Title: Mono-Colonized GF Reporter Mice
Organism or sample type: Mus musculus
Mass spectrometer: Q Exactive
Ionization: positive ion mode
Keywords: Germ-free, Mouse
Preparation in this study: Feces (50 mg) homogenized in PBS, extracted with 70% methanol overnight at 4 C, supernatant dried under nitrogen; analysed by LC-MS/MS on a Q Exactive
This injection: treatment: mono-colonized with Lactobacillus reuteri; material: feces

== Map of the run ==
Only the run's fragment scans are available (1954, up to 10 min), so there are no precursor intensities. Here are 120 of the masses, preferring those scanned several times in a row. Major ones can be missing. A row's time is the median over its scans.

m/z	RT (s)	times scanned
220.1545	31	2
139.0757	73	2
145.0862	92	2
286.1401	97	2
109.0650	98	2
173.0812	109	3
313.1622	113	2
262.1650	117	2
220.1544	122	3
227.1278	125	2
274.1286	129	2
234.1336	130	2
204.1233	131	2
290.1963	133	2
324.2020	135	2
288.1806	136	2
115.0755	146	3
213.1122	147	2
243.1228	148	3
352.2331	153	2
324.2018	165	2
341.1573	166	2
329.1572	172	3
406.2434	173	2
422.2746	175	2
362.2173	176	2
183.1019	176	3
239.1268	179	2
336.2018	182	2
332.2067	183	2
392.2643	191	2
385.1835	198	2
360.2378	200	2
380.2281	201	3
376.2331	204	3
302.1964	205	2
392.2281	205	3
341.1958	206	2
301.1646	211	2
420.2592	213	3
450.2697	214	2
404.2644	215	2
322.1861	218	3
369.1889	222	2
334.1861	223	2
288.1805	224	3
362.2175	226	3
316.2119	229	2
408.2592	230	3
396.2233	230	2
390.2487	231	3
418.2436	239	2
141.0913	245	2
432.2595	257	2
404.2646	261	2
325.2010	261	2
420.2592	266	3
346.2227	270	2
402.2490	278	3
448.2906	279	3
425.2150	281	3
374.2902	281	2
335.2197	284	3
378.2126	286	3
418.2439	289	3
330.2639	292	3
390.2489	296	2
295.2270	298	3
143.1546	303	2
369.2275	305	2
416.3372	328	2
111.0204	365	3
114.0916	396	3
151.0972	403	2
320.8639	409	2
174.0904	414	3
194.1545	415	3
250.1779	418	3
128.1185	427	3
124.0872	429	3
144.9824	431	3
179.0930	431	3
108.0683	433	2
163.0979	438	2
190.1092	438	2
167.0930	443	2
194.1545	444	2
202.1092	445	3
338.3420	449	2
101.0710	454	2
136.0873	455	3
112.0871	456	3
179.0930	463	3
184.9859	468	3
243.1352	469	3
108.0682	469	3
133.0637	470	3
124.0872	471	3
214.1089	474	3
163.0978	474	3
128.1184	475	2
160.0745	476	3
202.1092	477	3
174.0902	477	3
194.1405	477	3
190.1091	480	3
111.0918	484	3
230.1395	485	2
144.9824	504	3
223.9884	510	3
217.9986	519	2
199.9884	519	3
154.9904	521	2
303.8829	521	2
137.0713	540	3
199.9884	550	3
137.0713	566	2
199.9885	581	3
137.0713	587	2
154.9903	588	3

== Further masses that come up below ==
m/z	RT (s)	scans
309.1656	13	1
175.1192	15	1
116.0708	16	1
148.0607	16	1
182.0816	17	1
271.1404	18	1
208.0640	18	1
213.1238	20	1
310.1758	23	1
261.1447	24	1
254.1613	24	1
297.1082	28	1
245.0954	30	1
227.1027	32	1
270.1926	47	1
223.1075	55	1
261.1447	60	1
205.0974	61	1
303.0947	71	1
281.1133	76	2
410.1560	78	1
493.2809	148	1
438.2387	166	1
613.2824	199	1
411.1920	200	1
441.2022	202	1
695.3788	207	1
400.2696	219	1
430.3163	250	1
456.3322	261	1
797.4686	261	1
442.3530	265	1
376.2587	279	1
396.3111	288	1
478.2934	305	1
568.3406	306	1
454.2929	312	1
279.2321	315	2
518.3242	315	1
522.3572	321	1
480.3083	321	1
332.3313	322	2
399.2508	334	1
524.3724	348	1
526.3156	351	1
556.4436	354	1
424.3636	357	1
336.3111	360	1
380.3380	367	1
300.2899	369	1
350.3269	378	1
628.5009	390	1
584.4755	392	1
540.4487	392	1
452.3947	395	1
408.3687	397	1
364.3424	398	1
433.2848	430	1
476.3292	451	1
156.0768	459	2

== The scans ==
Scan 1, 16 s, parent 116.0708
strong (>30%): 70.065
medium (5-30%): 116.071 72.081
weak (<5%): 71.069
Tentatively Proline, O=C(O)C1CCCN1 or a related isomer (C5H9NO2, [M+H]+). Confidence 0.52. Class: Carboxylic acids and derivatives.
Peaks:
70.065: C4H8N+ (loss of CH2O2)
72.081: C4H10N+ (loss of CO2)
116.071: precursor
Possible structures for C5H9NO2 [M+H]+ (probability):
0.44 Proline, O=C(O)C1CCCN1
0.56 something else

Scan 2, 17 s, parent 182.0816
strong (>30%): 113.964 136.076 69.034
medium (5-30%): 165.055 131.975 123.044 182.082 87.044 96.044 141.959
[M+H]+ of C9H11NO3; best candidate, uncertain: Tyrosine, NC(Cc1ccc(O)cc1)C(=O)O. Confidence 0.65.
Peaks:
69.034: C4H5O+
87.044: C4H7O2+ (loss of C5H5NO)
96.044: C5H6NO+ (loss of C4H6O2)
123.044: C7H7O2+ (loss of C2H5NO)
136.076: C8H10NO+ (loss of CH2O2)
165.055: C9H9O3+ (loss of NH3)
182.082: precursor
Possible structures for C9H11NO3 [M+H]+ (probability):
0.65 Tyrosine, NC(Cc1ccc(O)cc1)C(=O)O
0.35 something else

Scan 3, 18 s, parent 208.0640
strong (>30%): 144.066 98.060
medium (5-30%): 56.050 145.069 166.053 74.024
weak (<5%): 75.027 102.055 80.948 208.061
[M+H]+ of C7H13NO4S; best candidate, uncertain: N-Acetylmethionine sulfoxide, CC(=O)NC(CCS(C)=O)C(=O)O. Confidence 0.66. Class: Carboxylic acids and derivatives.
Peaks:
56.050: C3H6N+
74.024: C2H4NO2+
98.060: C5H8NO+
144.066: C6H10NO3+ (loss of CH4OS)
166.053: C5H12NO3S+ (loss of C2H2O)
Possible structures for C7H13NO4S [M+H]+ (probability):
0.66 N-Acetylmethionine sulfoxide, CC(=O)NC(CCS(C)=O)C(=O)O
0.34 something else

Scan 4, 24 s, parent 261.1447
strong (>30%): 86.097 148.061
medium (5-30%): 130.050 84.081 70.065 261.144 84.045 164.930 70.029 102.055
Formula C11H20N2O5, ion [M+H]+. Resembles Leu-Glu (C(=O)(O)CCC(NC(=O)C(N)CC(C)C)C(=O)O) but not peak for peak; possibly an isomer.
Peaks:
70.065: C4H8N+
84.045: C4H6NO+
84.081: C5H10N+
86.097: C5H12N+
102.055: C4H8NO2+
130.050: C5H8NO3+
148.061: C5H10NO4+
261.144: precursor

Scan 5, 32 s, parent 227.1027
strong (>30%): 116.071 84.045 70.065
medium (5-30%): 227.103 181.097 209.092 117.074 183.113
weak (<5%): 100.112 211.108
PyroGlu-Pro, C10H14N2O4, [M+H]+, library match (level 2). SMILES C1CC(C(=O)N2CCCC2C(=O)O)NC1=O No standard was run, so an isomer is possible. (Organic acids and derivatives / Carboxylic acids and derivatives).
Peaks:
70.065: C4H8N+ pyrrolinium (proline/pyrrolidine immonium)
84.045: C4H6NO+ from *C1CCC(=O)N1
116.071: C5H10NO2+
181.097: C9H13N2O2+ (loss of CH2O2)
183.113: C9H15N2O2+ (loss of CO2)
209.092: C10H13N2O3+ (loss of H2O)
227.103: precursor

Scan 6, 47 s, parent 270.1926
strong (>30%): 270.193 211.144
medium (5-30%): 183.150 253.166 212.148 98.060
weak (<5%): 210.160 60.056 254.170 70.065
Tentatively cyclo(L-Leu-Arg), CC(C)CC1NC(=O)C(CCCNC(=N)N)NC1=O or a related isomer (C12H23N5O2, [M+H]+). Confidence 0.51. Class: Carboxylic acids and derivatives.
Peaks:
98.060: C5H8NO+
183.150: C10H19N2O+ (loss of C2H5N3O)
210.160: C11H20N3O+ (loss of CH4N2O)
211.144: C11H19N2O2+ (loss of CH5N3)
253.166: C12H21N4O2+ (loss of NH3)
270.193: precursor
Possible structures for C12H23N5O2 [M+H]+ (probability):
0.36 cyclo(L-Leu-Arg), CC(C)CC1NC(=O)C(CCCNC(=N)N)NC1=O
0.08 CCC(C)C1NC(=O)C(CCCNC(=N)N)NC1=O (in silico)
0.56 something else

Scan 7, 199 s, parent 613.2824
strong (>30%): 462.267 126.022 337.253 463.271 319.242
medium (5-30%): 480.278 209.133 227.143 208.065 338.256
Tentatively 3-Sulfocholyltaurine, CC(CCC(=O)NCCS(=O)(=O)O)C1CCC2C3C(O)CC4CC(OS(=O)(=O)O)CCC4(C)C3CC(O)C12C or a related isomer (C26H45NO10S2, [M+NH4]+). Confidence 0.52.
Peaks:
126.022: C2H8NO3S+
208.065: C7H14NO4S+
227.143: C16H19O+
Possible structures for C26H45NO10S2 [M+NH4]+ (probability):
0.36 3-Sulfocholyltaurine, CC(CCC(=O)NCCS(=O)(=O)O)C1CCC2C3C(O)CC4CC(OS(=O)(=O)O)CCC4(C)C3CC(O)C12C
0.10 CC(CCC(=O)NCCS(=O)(=O)O)C1CCC2C3C(OS(=O)(=O)O)CC4CC(O)CCC4(C)C3CC(O)C12C
0.54 something else

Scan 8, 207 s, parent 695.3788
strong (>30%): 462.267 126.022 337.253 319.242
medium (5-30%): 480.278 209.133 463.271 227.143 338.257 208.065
Tentatively CC(CCC(=O)NCCS(=O)(=O)O)C1CCC2C3C(O)CC4CC(OC5OC(CO)C(O)C(O)C5O)CCC4(C)C3CC(O)C12C or a related isomer (C32H55NO12S, [M+NH4]+). Confidence 0.52.
Peaks:
126.022: C2H8NO3S+
208.065: C7H14NO4S+
227.143: C16H19O+
Possible structures for C32H55NO12S [M+NH4]+ (probability):
0.16 CC(CCC(=O)NCCS(=O)(=O)O)C1CCC2C3C(O)CC4CC(OC5OC(CO)C(O)C(O)C5O)CCC4(C)C3CC(O)C12C
0.84 something else

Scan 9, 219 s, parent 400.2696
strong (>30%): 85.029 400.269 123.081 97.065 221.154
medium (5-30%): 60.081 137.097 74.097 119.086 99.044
CAR 14:2;O2, C21H37NO6, [M+H]+; acylcarnitine by its class-specific fragments.
Peaks:
60.081: C3H10N+
74.097: C4H12N+
85.029: C4H5O2+
97.065: C6H9O+
99.044: C5H7O2+
119.086: C9H11+
221.154: C14H21O2+
400.269: precursor

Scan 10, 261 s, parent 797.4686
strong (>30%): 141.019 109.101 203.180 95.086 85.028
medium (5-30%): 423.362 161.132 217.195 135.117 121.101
Tentatively Soyasaponin III, CC1(C)CC(O)C2(C)CCC3(C)C(=CCC4C5(C)CCC(OC6OC(C(=O)O)C(O)C(O)C6OC6OC(CO)C(O)C(O)C6O)C(C)(CO)C5CCC43C)C2C1 or a related isomer (C42H68O14, [M+H]+). Confidence 0.52.
Peaks:
85.028: C4H5O2+
95.086: C7H11+
109.101: C8H13+
135.117: C10H15+
141.019: C6H5O4+
161.132: C12H17+
203.180: C15H23+
217.195: C16H25+
423.362: C30H47O+
Possible structures for C42H68O14 [M+H]+ (probability):
0.29 Soyasaponin III, CC1(C)CC(O)C2(C)CCC3(C)C(=CCC4C5(C)CCC(OC6OC(C(=O)O)C(O)C(O)C6OC6OC(CO)C(O)C(O)C6O)C(C)(CO)C5CCC43C)C2C1
0.71 something else

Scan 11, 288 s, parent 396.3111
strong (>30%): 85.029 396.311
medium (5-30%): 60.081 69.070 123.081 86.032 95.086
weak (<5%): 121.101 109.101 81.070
[M+H]+ of CAR 16:2, C23H41NO4 (rule-based lipid annotation).
Peaks:
60.081: C3H10N+
69.070: C5H9+
81.070: C6H9+
85.029: C4H5O2+
95.086: C7H11+
109.101: C8H13+
396.311: precursor

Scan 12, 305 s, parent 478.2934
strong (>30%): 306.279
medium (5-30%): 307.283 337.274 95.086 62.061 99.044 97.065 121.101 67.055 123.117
Tentatively GP-NAE 18:2, CCCCCC=CCC=CCCCCCCCC(=O)NCCOP(=O)(O)OCC(O)CO or a related isomer (C23H44NO7P, [M+H]+). Confidence 0.54. Class: Glycerophospholipids.
Peaks:
62.061: C2H8NO+
67.055: C5H7+
95.086: C7H11+
97.065: C6H9O+
99.044: C5H7O2+
123.117: C9H15+
306.279: C20H36NO+
337.274: C21H37O3+

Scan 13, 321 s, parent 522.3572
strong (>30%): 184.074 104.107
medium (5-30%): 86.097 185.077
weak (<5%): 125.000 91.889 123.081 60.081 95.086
[M+H]+ of LPC 18:1, C26H52NO7P (rule-based lipid annotation).
Peaks:
86.097: C5H12N+
104.107: C5H14NO+
125.000: C2H6O4P+
184.074: C5H15NO4P+

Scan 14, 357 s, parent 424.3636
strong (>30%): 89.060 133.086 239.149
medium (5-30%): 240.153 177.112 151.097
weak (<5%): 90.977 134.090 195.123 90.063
[M+NH4]+ of C22H46O6; probably Laureth-5, CCCCCCCCCCCCOCCOCCOCCOCCOCCO or a near isomer. Confidence 0.78. Class: Organooxygen compounds.
Peaks:
151.097: C6H15O4+
239.149: C10H23O6+
Possible structures for C22H46O6 [M+NH4]+ (probability):
0.49 Laureth-5, CCCCCCCCCCCCOCCOCCOCCOCCOCCO
0.17 CCCCCCCCCCC(C)OCCOCCOCCOCCOCCO
0.09 CCCCCCCCCC(CC)OCCOCCOCCOCCOCCO
0.04 CCCCCCCC(CCCC)OCCOCCOCCOCCOCCO
0.21 something else

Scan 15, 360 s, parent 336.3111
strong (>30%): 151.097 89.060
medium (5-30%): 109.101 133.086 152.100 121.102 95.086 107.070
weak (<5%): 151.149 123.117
Tentatively Triethylene Glycol Monododecyl Ether, CCCCCCCCCCCCOCCOCCOCCO or a related isomer (C18H38O4, [M+NH4]+). Confidence 0.51. Class: Organooxygen compounds.
Peaks:
95.086: C7H11+
107.070: C4H11O3+
109.101: C8H13+
123.117: C9H15+
151.097: C6H15O4+
151.149: C11H19+

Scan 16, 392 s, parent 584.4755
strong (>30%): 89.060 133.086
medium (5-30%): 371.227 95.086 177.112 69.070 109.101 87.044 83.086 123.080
Tentatively CCCCCCCCCCCCCCOCCOCCOCCOCCOCCOCCOCCOCCO or a related isomer (C30H62O9, [M+NH4]+). Confidence 0.57. Class: Organooxygen compounds.
Peaks:
69.070: C5H9+
83.086: C6H11+
87.044: C4H7O2+
89.060: C4H9O2+
95.086: C7H11+
109.101: C8H13+
133.086: C6H13O3+
177.112: C8H17O4+
371.227: C16H35O9+

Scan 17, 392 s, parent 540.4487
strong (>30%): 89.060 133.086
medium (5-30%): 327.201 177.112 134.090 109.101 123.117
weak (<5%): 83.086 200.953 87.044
Tentatively CCCCCCCCCCCCCCOCCOCCOCCOCCOCCOCCOCCO or a related isomer (C28H58O8, [M+NH4]+). Confidence 0.58. Class: Organooxygen compounds.
Peaks:
83.086: C6H11+
87.044: C4H7O2+
109.101: C8H13+
123.117: C9H15+
327.201: C14H31O8+

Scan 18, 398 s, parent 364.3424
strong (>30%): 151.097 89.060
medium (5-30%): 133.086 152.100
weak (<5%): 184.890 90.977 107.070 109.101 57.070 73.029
Tentatively 2-[2-(2-tetradecoxyethoxy)ethoxy]ethanol, CCCCCCCCCCCCCCOCCOCCOCCO or a related isomer (C20H42O4, [M+NH4]+). Confidence 0.52. Class: Organooxygen compounds.
Peaks:
107.070: C4H11O3+
109.101: C8H13+
151.097: C6H15O4+

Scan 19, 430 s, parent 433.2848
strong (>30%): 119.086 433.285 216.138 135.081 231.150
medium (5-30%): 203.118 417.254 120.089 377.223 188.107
Likely CCOc1ccc2c(c1)C(C)=CC(C)(C)N2c1cc(OCC)cc2c1NC(C)(C)C=C2C (C28H36N2O2, [M+H]+). Confidence 0.74.
Peaks:
119.086: C9H11+
135.081: C9H11O+
188.107: C12H14NO+
203.118: C12H15N2O+
216.138: C14H18NO+
231.150: C14H19N2O+
377.223: C24H29N2O2+ (loss of C4H8)
417.254: C27H33N2O2+ (loss of CH4)
433.285: precursor
Possible structures for C28H36N2O2 [M+H]+ (probability):
0.74 CCOc1ccc2c(c1)C(C)=CC(C)(C)N2c1cc(OCC)cc2c1NC(C)(C)C=C2C
0.26 something else

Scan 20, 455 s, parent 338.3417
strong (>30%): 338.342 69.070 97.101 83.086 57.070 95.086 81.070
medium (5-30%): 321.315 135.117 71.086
FA 22:1 amide, C22H43NO, [M+H]+ (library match). Compound class: fatty acid amide.
Peaks:
57.070: C4H9+
69.070: C5H9+
71.086: C5H11+
81.070: C6H9+
83.086: C6H11+
95.086: C7H11+
97.101: C7H13+
135.117: C10H15+
321.315: C22H41O+ (loss of NH3)
338.342: precursor

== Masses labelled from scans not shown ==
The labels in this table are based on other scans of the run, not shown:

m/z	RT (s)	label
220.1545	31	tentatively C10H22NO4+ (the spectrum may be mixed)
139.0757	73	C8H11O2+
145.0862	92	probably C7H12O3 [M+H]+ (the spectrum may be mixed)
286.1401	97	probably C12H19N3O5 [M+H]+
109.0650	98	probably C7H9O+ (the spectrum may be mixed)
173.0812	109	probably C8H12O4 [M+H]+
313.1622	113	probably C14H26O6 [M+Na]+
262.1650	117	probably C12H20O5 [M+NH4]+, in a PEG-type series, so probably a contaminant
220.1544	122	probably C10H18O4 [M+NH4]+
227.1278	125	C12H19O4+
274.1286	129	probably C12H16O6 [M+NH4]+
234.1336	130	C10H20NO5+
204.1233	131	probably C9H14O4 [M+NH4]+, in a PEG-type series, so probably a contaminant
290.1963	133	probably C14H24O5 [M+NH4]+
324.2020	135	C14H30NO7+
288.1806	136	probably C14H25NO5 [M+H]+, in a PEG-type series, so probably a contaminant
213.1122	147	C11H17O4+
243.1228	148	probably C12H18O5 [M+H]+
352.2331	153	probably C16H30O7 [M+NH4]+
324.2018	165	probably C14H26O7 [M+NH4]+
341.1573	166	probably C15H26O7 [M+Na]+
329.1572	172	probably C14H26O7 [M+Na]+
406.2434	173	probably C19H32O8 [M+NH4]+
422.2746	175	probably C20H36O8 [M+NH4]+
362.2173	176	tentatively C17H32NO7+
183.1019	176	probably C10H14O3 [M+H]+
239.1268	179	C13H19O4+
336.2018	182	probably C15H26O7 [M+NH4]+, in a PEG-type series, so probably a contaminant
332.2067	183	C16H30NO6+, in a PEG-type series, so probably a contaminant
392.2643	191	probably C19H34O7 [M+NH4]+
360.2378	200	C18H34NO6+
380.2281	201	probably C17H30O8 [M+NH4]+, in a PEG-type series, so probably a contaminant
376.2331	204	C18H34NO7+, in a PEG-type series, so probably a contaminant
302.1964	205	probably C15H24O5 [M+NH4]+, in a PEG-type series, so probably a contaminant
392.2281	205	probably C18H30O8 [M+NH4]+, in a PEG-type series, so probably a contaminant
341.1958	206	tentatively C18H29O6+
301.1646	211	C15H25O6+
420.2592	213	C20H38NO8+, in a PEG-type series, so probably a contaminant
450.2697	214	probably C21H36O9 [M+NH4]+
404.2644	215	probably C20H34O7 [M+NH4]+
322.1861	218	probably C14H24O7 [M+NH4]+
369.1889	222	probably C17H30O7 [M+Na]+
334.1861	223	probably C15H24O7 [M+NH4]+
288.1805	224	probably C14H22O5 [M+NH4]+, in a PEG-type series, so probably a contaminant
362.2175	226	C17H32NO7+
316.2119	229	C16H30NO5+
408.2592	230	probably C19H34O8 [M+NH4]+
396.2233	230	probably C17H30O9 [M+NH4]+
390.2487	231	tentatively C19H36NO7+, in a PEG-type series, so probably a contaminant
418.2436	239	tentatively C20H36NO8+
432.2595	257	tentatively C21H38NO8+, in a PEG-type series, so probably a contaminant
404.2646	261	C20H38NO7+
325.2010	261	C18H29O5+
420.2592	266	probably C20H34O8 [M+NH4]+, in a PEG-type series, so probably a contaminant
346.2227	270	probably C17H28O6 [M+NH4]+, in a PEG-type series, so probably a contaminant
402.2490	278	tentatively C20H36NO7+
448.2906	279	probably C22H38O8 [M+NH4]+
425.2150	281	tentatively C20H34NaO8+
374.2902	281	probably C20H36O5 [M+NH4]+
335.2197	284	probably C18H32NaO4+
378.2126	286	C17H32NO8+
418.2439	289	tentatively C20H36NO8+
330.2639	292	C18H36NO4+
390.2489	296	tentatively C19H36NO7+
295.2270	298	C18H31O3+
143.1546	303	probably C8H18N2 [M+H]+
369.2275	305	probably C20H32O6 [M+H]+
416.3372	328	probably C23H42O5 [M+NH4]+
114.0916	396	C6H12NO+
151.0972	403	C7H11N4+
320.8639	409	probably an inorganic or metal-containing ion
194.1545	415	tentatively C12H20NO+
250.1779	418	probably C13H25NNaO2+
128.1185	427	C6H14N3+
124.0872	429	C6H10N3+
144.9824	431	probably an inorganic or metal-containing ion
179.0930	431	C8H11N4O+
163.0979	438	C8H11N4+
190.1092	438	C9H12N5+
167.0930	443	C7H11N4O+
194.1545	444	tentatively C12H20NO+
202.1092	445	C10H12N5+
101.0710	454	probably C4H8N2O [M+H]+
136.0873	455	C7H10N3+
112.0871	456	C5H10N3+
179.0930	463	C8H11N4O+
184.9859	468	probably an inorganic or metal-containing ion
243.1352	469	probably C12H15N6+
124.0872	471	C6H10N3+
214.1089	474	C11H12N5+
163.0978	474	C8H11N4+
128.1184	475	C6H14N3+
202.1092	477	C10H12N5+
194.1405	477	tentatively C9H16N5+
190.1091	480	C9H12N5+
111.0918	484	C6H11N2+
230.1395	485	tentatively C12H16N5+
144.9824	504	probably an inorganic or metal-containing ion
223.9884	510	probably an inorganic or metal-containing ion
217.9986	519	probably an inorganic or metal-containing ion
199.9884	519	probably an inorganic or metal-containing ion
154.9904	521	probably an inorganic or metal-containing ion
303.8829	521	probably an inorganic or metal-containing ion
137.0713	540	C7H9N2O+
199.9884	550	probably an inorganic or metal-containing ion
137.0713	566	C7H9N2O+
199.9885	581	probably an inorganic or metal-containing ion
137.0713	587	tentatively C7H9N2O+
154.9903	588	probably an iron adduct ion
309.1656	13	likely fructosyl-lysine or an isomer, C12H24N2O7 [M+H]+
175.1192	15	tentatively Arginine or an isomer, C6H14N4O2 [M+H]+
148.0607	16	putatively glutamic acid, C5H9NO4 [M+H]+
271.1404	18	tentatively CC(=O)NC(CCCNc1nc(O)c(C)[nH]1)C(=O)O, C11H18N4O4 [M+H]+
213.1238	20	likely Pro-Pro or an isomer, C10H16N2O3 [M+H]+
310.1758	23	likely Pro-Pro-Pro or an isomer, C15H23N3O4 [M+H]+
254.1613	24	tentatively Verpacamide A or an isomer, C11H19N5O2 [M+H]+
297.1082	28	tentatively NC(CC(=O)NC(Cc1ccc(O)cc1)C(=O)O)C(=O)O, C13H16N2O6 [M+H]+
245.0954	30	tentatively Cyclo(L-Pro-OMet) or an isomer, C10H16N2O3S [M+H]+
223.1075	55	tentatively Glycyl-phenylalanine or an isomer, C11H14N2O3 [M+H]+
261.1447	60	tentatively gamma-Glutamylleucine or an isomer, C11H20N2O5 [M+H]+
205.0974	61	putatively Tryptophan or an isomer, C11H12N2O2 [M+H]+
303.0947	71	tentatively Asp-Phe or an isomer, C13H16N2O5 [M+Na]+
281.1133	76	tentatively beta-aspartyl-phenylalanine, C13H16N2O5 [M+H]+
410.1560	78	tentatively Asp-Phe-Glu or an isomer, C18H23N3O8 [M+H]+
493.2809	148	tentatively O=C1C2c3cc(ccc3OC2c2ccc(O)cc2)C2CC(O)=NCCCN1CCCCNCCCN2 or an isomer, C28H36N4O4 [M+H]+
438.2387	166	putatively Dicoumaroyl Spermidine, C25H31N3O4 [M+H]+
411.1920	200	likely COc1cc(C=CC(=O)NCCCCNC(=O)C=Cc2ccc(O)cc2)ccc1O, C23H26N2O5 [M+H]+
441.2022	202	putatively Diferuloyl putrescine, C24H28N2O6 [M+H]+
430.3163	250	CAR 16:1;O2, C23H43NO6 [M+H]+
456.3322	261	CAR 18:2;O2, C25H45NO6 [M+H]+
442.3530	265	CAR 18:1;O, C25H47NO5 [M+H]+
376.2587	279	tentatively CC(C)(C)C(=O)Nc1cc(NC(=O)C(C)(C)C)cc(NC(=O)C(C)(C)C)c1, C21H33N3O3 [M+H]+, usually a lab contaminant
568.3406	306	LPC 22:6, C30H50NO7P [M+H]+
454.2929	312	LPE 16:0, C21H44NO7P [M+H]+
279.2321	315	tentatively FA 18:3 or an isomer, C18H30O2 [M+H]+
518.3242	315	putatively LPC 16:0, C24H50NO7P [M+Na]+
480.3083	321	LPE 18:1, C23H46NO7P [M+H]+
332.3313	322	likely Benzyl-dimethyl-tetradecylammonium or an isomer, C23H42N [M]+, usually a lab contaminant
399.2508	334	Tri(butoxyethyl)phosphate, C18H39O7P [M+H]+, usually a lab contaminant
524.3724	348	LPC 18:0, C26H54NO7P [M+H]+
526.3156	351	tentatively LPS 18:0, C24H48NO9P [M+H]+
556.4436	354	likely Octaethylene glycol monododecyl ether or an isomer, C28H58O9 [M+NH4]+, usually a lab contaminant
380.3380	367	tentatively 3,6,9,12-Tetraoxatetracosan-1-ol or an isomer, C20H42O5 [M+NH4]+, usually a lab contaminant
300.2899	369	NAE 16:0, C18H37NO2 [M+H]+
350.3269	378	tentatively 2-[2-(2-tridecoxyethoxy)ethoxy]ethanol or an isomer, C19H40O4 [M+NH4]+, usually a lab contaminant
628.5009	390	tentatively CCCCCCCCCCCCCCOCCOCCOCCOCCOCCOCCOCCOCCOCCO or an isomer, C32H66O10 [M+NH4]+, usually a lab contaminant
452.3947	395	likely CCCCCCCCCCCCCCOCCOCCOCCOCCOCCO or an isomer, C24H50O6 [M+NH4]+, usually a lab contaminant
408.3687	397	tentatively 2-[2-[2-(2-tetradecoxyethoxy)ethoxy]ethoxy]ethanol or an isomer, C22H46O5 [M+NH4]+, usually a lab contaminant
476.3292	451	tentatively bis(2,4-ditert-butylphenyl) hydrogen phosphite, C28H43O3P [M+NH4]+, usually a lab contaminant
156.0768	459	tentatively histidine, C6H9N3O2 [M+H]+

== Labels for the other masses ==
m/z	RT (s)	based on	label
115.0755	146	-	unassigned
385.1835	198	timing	probably [M+Na]+ of the molecule that gives 380.2281 (C17H30O8), in a PEG-type series, so probably a contaminant
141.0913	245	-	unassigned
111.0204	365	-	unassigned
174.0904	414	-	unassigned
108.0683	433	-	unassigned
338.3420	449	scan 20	putatively FA 22:1 amide, C22H43NO [M+H]+, usually a lab contaminant
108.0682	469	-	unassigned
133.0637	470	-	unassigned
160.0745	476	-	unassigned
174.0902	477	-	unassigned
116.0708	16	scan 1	tentatively Proline or an isomer, C5H9NO2 [M+H]+
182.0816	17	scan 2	tentatively Tyrosine, C9H11NO3 [M+H]+
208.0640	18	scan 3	tentatively N-Acetylmethionine sulfoxide, C7H13NO4S [M+H]+
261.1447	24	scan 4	tentatively Leu-Glu or an isomer, C11H20N2O5 [M+H]+
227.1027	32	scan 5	putatively PyroGlu-Pro, C10H14N2O4 [M+H]+
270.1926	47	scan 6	tentatively cyclo(L-Leu-Arg) or an isomer, C12H23N5O2 [M+H]+
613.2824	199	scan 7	tentatively 3-Sulfocholyltaurine or an isomer, C26H45NO10S2 [M+NH4]+
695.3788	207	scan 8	tentatively CC(CCC(=O)NCCS(=O)(=O)O)C1CCC2C3C(O)CC4CC(OC5OC(CO)C(O)C(O)C5O)CCC4(C)C3CC(O)C12C or an isomer, C32H55NO12S [M+NH4]+
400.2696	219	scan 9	CAR 14:2;O2, C21H37NO6 [M+H]+
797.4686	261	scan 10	tentatively Soyasaponin III or an isomer, C42H68O14 [M+H]+
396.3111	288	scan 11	CAR 16:2, C23H41NO4 [M+H]+
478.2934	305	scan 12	tentatively GP-NAE 18:2 or an isomer, C23H44NO7P [M+H]+
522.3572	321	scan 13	LPC 18:1, C26H52NO7P [M+H]+
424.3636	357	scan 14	likely Laureth-5 or an isomer, C22H46O6 [M+NH4]+, usually a lab contaminant
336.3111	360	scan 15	tentatively Triethylene Glycol Monododecyl Ether or an isomer, C18H38O4 [M+NH4]+, usually a lab contaminant
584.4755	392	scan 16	tentatively CCCCCCCCCCCCCCOCCOCCOCCOCCOCCOCCOCCOCCO or an isomer, C30H62O9 [M+NH4]+, usually a lab contaminant
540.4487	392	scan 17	tentatively CCCCCCCCCCCCCCOCCOCCOCCOCCOCCOCCOCCO or an isomer, C28H58O8 [M+NH4]+, usually a lab contaminant
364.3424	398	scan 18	tentatively 2-[2-(2-tetradecoxyethoxy)ethoxy]ethanol or an isomer, C20H42O4 [M+NH4]+, usually a lab contaminant
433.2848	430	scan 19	likely CCOc1ccc2c(c1)C(C)=CC(C)(C)N2c1cc(OCC)cc2c1NC(C)(C)C=C2C, C28H36N2O2 [M+H]+, usually a lab contaminant

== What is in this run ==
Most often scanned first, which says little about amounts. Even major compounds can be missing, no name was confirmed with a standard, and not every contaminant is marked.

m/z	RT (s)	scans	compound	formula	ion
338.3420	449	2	putatively FA 22:1 amide, usually a lab contaminant	C22H43NO	[M+H]+
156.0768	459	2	tentatively histidine	C6H9N3O2	[M+H]+
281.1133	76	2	tentatively beta-aspartyl-phenylalanine	C13H16N2O5	[M+H]+
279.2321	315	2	tentatively FA 18:3 or an isomer	C18H30O2	[M+H]+
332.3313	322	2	likely Benzyl-dimethyl-tetradecylammonium or an isomer, usually a lab contaminant	C23H42N	[M]+
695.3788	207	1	tentatively CC(CCC(=O)NCCS(=O)(=O)O)C1CCC2C3C(O)CC4CC(OC5OC(CO)C(O)C(O)C5O)CCC4(C)C3CC(O)C12C or an isomer	C32H55NO12S	[M+NH4]+
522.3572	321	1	LPC 18:1	C26H52NO7P	[M+H]+
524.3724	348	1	LPC 18:0	C26H54NO7P	[M+H]+
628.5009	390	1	tentatively CCCCCCCCCCCCCCOCCOCCOCCOCCOCCOCCOCCOCCOCCO or an isomer, usually a lab contaminant	C32H66O10	[M+NH4]+
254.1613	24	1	tentatively Verpacamide A or an isomer	C11H19N5O2	[M+H]+
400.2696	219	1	CAR 14:2;O2	C21H37NO6	[M+H]+
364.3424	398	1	tentatively 2-[2-(2-tetradecoxyethoxy)ethoxy]ethanol or an isomer, usually a lab contaminant	C20H42O4	[M+NH4]+
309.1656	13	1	likely fructosyl-lysine or an isomer	C12H24N2O7	[M+H]+
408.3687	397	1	tentatively 2-[2-[2-(2-tetradecoxyethoxy)ethoxy]ethoxy]ethanol or an isomer, usually a lab contaminant	C22H46O5	[M+NH4]+
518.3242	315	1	putatively LPC 16:0	C24H50NO7P	[M+Na]+
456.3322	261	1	CAR 18:2;O2	C25H45NO6	[M+H]+
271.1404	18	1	tentatively CC(=O)NC(CCCNc1nc(O)c(C)[nH]1)C(=O)O	C11H18N4O4	[M+H]+
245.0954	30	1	tentatively Cyclo(L-Pro-OMet) or an isomer	C10H16N2O3S	[M+H]+
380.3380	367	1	tentatively 3,6,9,12-Tetraoxatetracosan-1-ol or an isomer, usually a lab contaminant	C20H42O5	[M+NH4]+
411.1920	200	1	likely COc1cc(C=CC(=O)NCCCCNC(=O)C=Cc2ccc(O)cc2)ccc1O	C23H26N2O5	[M+H]+
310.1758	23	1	likely Pro-Pro-Pro or an isomer	C15H23N3O4	[M+H]+
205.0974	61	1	putatively Tryptophan or an isomer	C11H12N2O2	[M+H]+
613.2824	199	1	tentatively 3-Sulfocholyltaurine or an isomer	C26H45NO10S2	[M+NH4]+
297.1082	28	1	tentatively NC(CC(=O)NC(Cc1ccc(O)cc1)C(=O)O)C(=O)O	C13H16N2O6	[M+H]+
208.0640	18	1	tentatively N-Acetylmethionine sulfoxide	C7H13NO4S	[M+H]+
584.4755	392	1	tentatively CCCCCCCCCCCCCCOCCOCCOCCOCCOCCOCCOCCOCCO or an isomer, usually a lab contaminant	C30H62O9	[M+NH4]+
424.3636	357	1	likely Laureth-5 or an isomer, usually a lab contaminant	C22H46O6	[M+NH4]+
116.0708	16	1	tentatively Proline or an isomer	C5H9NO2	[M+H]+
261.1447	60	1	tentatively gamma-Glutamylleucine or an isomer	C11H20N2O5	[M+H]+
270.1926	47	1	tentatively cyclo(L-Leu-Arg) or an isomer	C12H23N5O2	[M+H]+
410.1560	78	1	tentatively Asp-Phe-Glu or an isomer	C18H23N3O8	[M+H]+
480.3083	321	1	LPE 18:1	C23H46NO7P	[M+H]+
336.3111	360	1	tentatively Triethylene Glycol Monododecyl Ether or an isomer, usually a lab contaminant	C18H38O4	[M+NH4]+
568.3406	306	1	LPC 22:6	C30H50NO7P	[M+H]+
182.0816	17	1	tentatively Tyrosine	C9H11NO3	[M+H]+
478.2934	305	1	tentatively GP-NAE 18:2 or an isomer	C23H44NO7P	[M+H]+
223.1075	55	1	tentatively Glycyl-phenylalanine or an isomer	C11H14N2O3	[M+H]+
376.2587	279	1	tentatively CC(C)(C)C(=O)Nc1cc(NC(=O)C(C)(C)C)cc(NC(=O)C(C)(C)C)c1, usually a lab contaminant	C21H33N3O3	[M+H]+
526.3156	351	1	tentatively LPS 18:0	C24H48NO9P	[M+H]+
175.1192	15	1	tentatively Arginine or an isomer	C6H14N4O2	[M+H]+
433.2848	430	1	likely CCOc1ccc2c(c1)C(C)=CC(C)(C)N2c1cc(OCC)cc2c1NC(C)(C)C=C2C, usually a lab contaminant	C28H36N2O2	[M+H]+
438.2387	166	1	putatively Dicoumaroyl Spermidine	C25H31N3O4	[M+H]+
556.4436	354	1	likely Octaethylene glycol monododecyl ether or an isomer, usually a lab contaminant	C28H58O9	[M+NH4]+
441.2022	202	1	putatively Diferuloyl putrescine	C24H28N2O6	[M+H]+
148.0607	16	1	putatively glutamic acid	C5H9NO4	[M+H]+
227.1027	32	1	putatively PyroGlu-Pro	C10H14N2O4	[M+H]+
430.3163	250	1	CAR 16:1;O2	C23H43NO6	[M+H]+
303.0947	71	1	tentatively Asp-Phe or an isomer	C13H16N2O5	[M+Na]+
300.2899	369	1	NAE 16:0	C18H37NO2	[M+H]+
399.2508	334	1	Tri(butoxyethyl)phosphate, usually a lab contaminant	C18H39O7P	[M+H]+
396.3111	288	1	CAR 16:2	C23H41NO4	[M+H]+
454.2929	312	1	LPE 16:0	C21H44NO7P	[M+H]+
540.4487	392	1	tentatively CCCCCCCCCCCCCCOCCOCCOCCOCCOCCOCCOCCO or an isomer, usually a lab contaminant	C28H58O8	[M+NH4]+
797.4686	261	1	tentatively Soyasaponin III or an isomer	C42H68O14	[M+H]+
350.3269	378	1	tentatively 2-[2-(2-tridecoxyethoxy)ethoxy]ethanol or an isomer, usually a lab contaminant	C19H40O4	[M+NH4]+
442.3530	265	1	CAR 18:1;O	C25H47NO5	[M+H]+
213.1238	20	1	likely Pro-Pro or an isomer	C10H16N2O3	[M+H]+
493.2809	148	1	tentatively O=C1C2c3cc(ccc3OC2c2ccc(O)cc2)C2CC(O)=NCCCN1CCCCNCCCN2 or an isomer	C28H36N4O4	[M+H]+
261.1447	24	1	tentatively Leu-Glu or an isomer	C11H20N2O5	[M+H]+
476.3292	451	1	tentatively bis(2,4-ditert-butylphenyl) hydrogen phosphite, usually a lab contaminant	C28H43O3P	[M+NH4]+
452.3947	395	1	likely CCCCCCCCCCCCCCOCCOCCOCCOCCOCCO or an isomer, usually a lab contaminant	C24H50O6	[M+NH4]+